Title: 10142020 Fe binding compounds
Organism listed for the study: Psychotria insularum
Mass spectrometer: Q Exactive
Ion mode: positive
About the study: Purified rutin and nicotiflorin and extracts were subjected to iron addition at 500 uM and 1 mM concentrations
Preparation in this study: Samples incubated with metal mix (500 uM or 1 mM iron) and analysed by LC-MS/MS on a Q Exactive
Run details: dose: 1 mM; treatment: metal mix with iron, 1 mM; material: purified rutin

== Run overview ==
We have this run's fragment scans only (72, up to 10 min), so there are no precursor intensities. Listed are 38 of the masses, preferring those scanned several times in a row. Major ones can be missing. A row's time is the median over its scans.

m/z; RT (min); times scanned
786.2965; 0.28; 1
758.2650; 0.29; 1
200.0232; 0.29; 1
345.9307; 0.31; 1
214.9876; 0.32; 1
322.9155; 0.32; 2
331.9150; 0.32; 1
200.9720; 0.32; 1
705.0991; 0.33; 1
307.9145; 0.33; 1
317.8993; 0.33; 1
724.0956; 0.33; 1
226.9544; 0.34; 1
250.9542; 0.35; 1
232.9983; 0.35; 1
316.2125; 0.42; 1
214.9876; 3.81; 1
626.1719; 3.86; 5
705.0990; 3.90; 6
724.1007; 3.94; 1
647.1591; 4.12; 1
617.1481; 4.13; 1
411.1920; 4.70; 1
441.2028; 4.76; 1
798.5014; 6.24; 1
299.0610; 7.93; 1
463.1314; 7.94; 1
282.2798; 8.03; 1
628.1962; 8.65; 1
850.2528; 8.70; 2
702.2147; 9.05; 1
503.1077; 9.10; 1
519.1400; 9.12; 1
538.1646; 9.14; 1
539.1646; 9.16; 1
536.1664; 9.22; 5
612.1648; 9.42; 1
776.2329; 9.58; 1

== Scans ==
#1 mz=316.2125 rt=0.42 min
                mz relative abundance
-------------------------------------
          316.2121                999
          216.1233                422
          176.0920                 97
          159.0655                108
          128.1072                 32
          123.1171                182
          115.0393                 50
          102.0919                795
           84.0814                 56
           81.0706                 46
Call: [M+H]+ of C16H29NO5; a weak lead is COC(=O)CCC(=O)OCCN1C(C)(C)CC(O)CC1(C)C or something close to it. (p = 0.52). Likely class: Fatty Acyls.
Annotated peaks:
m/z 81.0706 C6H9+
m/z 84.0814 C5H10N+
m/z 102.0919 C5H12NO+
m/z 115.0393 C5H7O3+
m/z 123.1171 C9H15+
m/z 159.0655 C7H11O4+
m/z 176.0920 C7H14NO4+
m/z 216.1233 C10H18NO4+
m/z 316.2121 precursor
Structure candidates for C16H29NO5 [M+H]+, most likely first:
0.37 COC(=O)CCC(=O)OCCN1C(C)(C)CC(O)CC1(C)C
0.07 C=C(CC(=O)OC)OOCCN1C(C)(C)CC(O)CC1(C)C
0.05 COC(=O)CCC(=O)OCCN1C(C)(C)CCC(O)C1(C)C
0.51 something else

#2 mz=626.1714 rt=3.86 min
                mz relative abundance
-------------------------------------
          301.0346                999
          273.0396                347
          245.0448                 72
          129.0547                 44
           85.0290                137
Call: Likely formula C27H28O16 ([M+NH4]+, ion C27H32NO16+). (p = 0.97).
Annotated peaks:
m/z 85.0290 C4H5O2+
m/z 129.0547 C6H9O3+
m/z 245.0448 C13H9O5+
m/z 273.0396 C14H9O6+
m/z 301.0346 C15H9O7+

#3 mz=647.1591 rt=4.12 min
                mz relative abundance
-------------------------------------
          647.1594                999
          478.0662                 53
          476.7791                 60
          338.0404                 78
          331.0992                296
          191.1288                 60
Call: [M+Na]+ of C28H32O16; probably isorhamnetin-3-O-rutinoside, COc1cc(-c2oc3cc(O)cc(O)c3c(=O)c2OC2OC(COC3OC(C)C(O)C(O)C3O)C(O)C(O)C2O)ccc1O or a near isomer. (p = 0.78). Likely class: Flavonoids.
Annotated peaks:
m/z 191.1288 C9H19O4+
m/z 331.0992 C21H15O4+
m/z 338.0404 C16H11NaO7+•
m/z 647.1594 precursor

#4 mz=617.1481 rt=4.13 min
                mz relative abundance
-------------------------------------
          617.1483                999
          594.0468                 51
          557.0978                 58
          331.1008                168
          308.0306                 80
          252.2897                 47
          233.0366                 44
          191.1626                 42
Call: [M+Na]+ of C27H30O15; a weak lead is kaempferol-3-O-rutinoside, CC1OC(OCC2OC(Oc3c(-c4ccc(O)cc4)oc4cc(O)cc(O)c4c3=O)C(O)C(O)C2O)C(O)C(O)C1O or something close to it. (p = 0.66). Likely class: Flavonoids.
Annotated peaks:
m/z 308.0306 C15H9NaO6+•
m/z 331.1008 C12H20NaO9+
m/z 617.1483 precursor
Structure candidates for C27H30O15 [M+Na]+, most likely first:
0.48 kaempferol-3-O-rutinoside, CC1OC(OCC2OC(Oc3c(-c4ccc(O)cc4)oc4cc(O)cc(O)c4c3=O)C(O)C(O)C2O)C(O)C(O)C1O
0.07 kaempfenol-3-rham(4)-gluc, CC1OC(OC2C(CO)OC(Oc3c(-c4ccc(O)cc4)oc4cc(O)cc(O)c4c3=O)C(O)C2O)C(O)C(O)C1O
0.07 Datiscetin-3-O-rutinoside, CC1OC(OCC2OC(Oc3c(-c4ccccc4O)oc4cc(O)cc(O)c4c3=O)C(O)C(O)C2O)C(O)C(O)C1O
0.05 Kaempferol-7-O-neohesperidoside, CC1OC(OC2C(Oc3c(-c4ccc(O)cc4)oc4cc(O)cc(O)c4c3=O)OC(CO)C(O)C2O)C(O)C(O)C1O
0.03 Multiflorin B, CC1OC(Oc2c(-c3ccc(O)cc3)oc3cc(O)cc(O)c3c2=O)C(O)C(O)C1OC1OC(CO)C(O)C(O)C1O
0.30 something else

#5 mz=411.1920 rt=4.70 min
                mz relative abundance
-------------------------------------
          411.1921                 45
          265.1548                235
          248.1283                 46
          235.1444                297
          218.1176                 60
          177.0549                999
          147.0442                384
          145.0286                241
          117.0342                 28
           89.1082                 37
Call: [M+H]+ of C23H26N2O5, probably COc1cc(C=CC(=O)NCCCCNC(=O)C=Cc2ccc(O)cc2)ccc1O. (p = 0.73). Likely class: Cinnamic acids and derivatives.
Annotated peaks:
m/z 145.0286 C9H5O2+
m/z 147.0442 C9H7O2+ coumaroyl acylium
m/z 177.0549 C10H9O3+ feruloyl acylium
m/z 218.1176 C13H16NO2+
m/z 235.1444 C13H19N2O2+
m/z 248.1283 C14H18NO3+
m/z 265.1548 C14H21N2O3+
m/z 411.1921 precursor
Structure candidates for C23H26N2O5 [M+H]+, most likely first:
0.73 COc1cc(C=CC(=O)NCCCCNC(=O)C=Cc2ccc(O)cc2)ccc1O
0.04 Coumaroyl feruloylputrescine, COc1cc(C=CC(=O)N(CCCCN)C(=O)C=Cc2ccc(O)cc2)ccc1O
0.23 something else

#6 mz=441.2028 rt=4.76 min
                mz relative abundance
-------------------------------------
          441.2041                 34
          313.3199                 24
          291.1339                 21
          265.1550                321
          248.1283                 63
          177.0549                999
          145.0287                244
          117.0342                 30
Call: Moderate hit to Diferuloyl putrescine, C(CCCNC(=O)C=Cc1ccc(O)c(OC)c1)NC(=O)C=Cc1ccc(O)c(OC)c1; C24H28N2O6 as [M+H]+. The formula is firmer than the structure. Compound class: Phenols.
Annotated peaks:
m/z 117.0342 C8H5O+
m/z 145.0287 C9H5O2+
m/z 177.0549 C10H9O3+
m/z 248.1283 C14H18NO3+
m/z 265.1550 C14H21N2O3+
m/z 291.1339 C15H19N2O4+
m/z 441.2041 precursor

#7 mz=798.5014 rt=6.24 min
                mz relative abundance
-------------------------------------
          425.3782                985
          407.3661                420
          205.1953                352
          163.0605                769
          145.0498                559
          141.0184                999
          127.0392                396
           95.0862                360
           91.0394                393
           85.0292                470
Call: Likely formula C42H68O13 ([M+NH4]+, ion C42H72NO13+). (p = 1.00). Likely class: Prenol lipids.
Annotated peaks:
m/z 85.0292 C4H5O2+
m/z 91.0394 C3H7O3+
m/z 95.0862 C7H11+
m/z 127.0392 C6H7O3+
m/z 141.0184 C6H5O4+
m/z 145.0498 C6H9O4+
m/z 163.0605 C6H11O5+
m/z 205.1953 C15H25+
m/z 425.3782 C30H49O+
Structure candidates for C42H68O13 [M+NH4]+, most likely first:
0.20 Azukisaponin I, CC1(C)CC(O)C2(C)CCC3(C)C(=CCC4C5(C)CCC(OC6OC(C(=O)O)C(O)C(O)C6OC6OC(CO)C(O)C(O)C6O)C(C)(C)C5CCC43C)C2C1
0.05 CC1(C)CCC2(C)C(O)CC3(C)C(=CCC4C5(C)CCC(OC6OC(C(=O)O)C(O)C(O)C6OC6OC(CO)C(O)C(O)C6O)C(C)(C)C5CCC43C)C2C1
0.03 CC1(C)CCC2(CO)CCC3(C)C(=CCC4C5(C)CCC(OC6OC(C(=O)O)C(O)C(OC7OC(CO)C(O)C(O)C7O)C6O)C(C)(C)C5CCC43C)C2C1 (in silico)
0.72 something else

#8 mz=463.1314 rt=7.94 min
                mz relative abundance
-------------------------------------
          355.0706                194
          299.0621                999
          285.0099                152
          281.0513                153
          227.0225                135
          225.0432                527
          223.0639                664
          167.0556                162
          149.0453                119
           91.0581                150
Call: C23H25F3N2O5S, [M+H-2H2O]+, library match (level 2). SMILES CC1CN(c2ccc(OC(F)(F)F)cc2)CC(C)N1S(=O)(=O)c1cccc2c1CC(C(=O)O)C2.
Annotated peaks:
m/z 91.0581 C4H11S+
m/z 299.0621 C16H13NO3S+•

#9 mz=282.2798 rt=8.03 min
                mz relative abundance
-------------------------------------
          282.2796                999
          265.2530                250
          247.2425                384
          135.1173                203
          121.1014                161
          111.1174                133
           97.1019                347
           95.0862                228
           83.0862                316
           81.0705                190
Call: FA 18:1 amide, C18H35NO, [M+H]+ (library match). Class: fatty acid amide.
Annotated peaks:
m/z 81.0705 C6H9+
m/z 83.0862 C6H11+
m/z 95.0862 C7H11+
m/z 97.1019 C7H13+
m/z 111.1174 C8H15+
m/z 121.1014 C9H13+
m/z 135.1173 C10H15+
m/z 247.2425 C18H31+ (H2O + NH3 lost)
m/z 265.2530 C18H33O+ (NH3 lost)
m/z 282.2796 precursor

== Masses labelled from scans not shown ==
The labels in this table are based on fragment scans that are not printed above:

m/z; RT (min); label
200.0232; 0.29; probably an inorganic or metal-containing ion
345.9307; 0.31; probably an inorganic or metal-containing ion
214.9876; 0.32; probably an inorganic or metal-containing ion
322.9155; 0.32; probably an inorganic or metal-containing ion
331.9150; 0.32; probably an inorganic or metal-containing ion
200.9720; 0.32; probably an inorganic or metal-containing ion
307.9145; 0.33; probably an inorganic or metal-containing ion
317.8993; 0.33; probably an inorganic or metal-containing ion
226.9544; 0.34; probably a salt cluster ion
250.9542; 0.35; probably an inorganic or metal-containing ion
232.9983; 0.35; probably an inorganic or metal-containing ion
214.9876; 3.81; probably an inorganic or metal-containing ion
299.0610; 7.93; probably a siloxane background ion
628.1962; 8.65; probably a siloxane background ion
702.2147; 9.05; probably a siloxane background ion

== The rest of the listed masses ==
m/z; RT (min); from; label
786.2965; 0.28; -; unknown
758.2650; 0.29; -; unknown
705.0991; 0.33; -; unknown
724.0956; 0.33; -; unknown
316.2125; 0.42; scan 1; tentatively COC(=O)CCC(=O)OCCN1C(C)(C)CC(O)CC1(C)C or an isomer, C16H29NO5 [M+H]+, usually a lab contaminant
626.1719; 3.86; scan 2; probably C27H28O16 [M+NH4]+
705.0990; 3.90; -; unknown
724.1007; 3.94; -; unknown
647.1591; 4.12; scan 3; likely isorhamnetin-3-O-rutinoside or an isomer, C28H32O16 [M+Na]+
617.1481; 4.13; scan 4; tentatively kaempferol-3-O-rutinoside or an isomer, C27H30O15 [M+Na]+
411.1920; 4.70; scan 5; likely COc1cc(C=CC(=O)NCCCCNC(=O)C=Cc2ccc(O)cc2)ccc1O, C23H26N2O5 [M+H]+
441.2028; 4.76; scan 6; tentatively Diferuloyl putrescine or an isomer, C24H28N2O6 [M+H]+
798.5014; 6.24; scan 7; probably C42H68O13 [M+NH4]+
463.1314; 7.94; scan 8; putatively CC1CN(c2ccc(OC(F)(F)F)cc2)CC(C)N1S(=O)(=O)c1cccc2c1CC(C(=O)O)C2, C23H25F3N2O5S [M+H-2H2O]+
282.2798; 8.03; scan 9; putatively FA 18:1 amide, C18H35NO [M+H]+, usually a lab contaminant
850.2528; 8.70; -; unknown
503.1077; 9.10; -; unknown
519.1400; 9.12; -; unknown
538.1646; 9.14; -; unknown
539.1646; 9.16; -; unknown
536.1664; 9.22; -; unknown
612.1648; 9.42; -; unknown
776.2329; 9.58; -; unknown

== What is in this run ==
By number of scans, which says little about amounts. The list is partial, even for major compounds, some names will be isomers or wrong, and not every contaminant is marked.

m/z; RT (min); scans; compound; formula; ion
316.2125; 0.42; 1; tentatively COC(=O)CCC(=O)OCCN1C(C)(C)CC(O)CC1(C)C or an isomer, usually a lab contaminant; C16H29NO5; [M+H]+
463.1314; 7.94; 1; putatively CC1CN(c2ccc(OC(F)(F)F)cc2)CC(C)N1S(=O)(=O)c1cccc2c1CC(C(=O)O)C2; C23H25F3N2O5S; [M+H-2H2O]+
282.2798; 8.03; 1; putatively FA 18:1 amide, usually a lab contaminant; C18H35NO; [M+H]+
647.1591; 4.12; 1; likely isorhamnetin-3-O-rutinoside or an isomer; C28H32O16; [M+Na]+
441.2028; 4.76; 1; tentatively Diferuloyl putrescine or an isomer; C24H28N2O6; [M+H]+
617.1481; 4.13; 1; tentatively kaempferol-3-O-rutinoside or an isomer; C27H30O15; [M+Na]+
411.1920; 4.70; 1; likely COc1cc(C=CC(=O)NCCCCNC(=O)C=Cc2ccc(O)cc2)ccc1O; C23H26N2O5; [M+H]+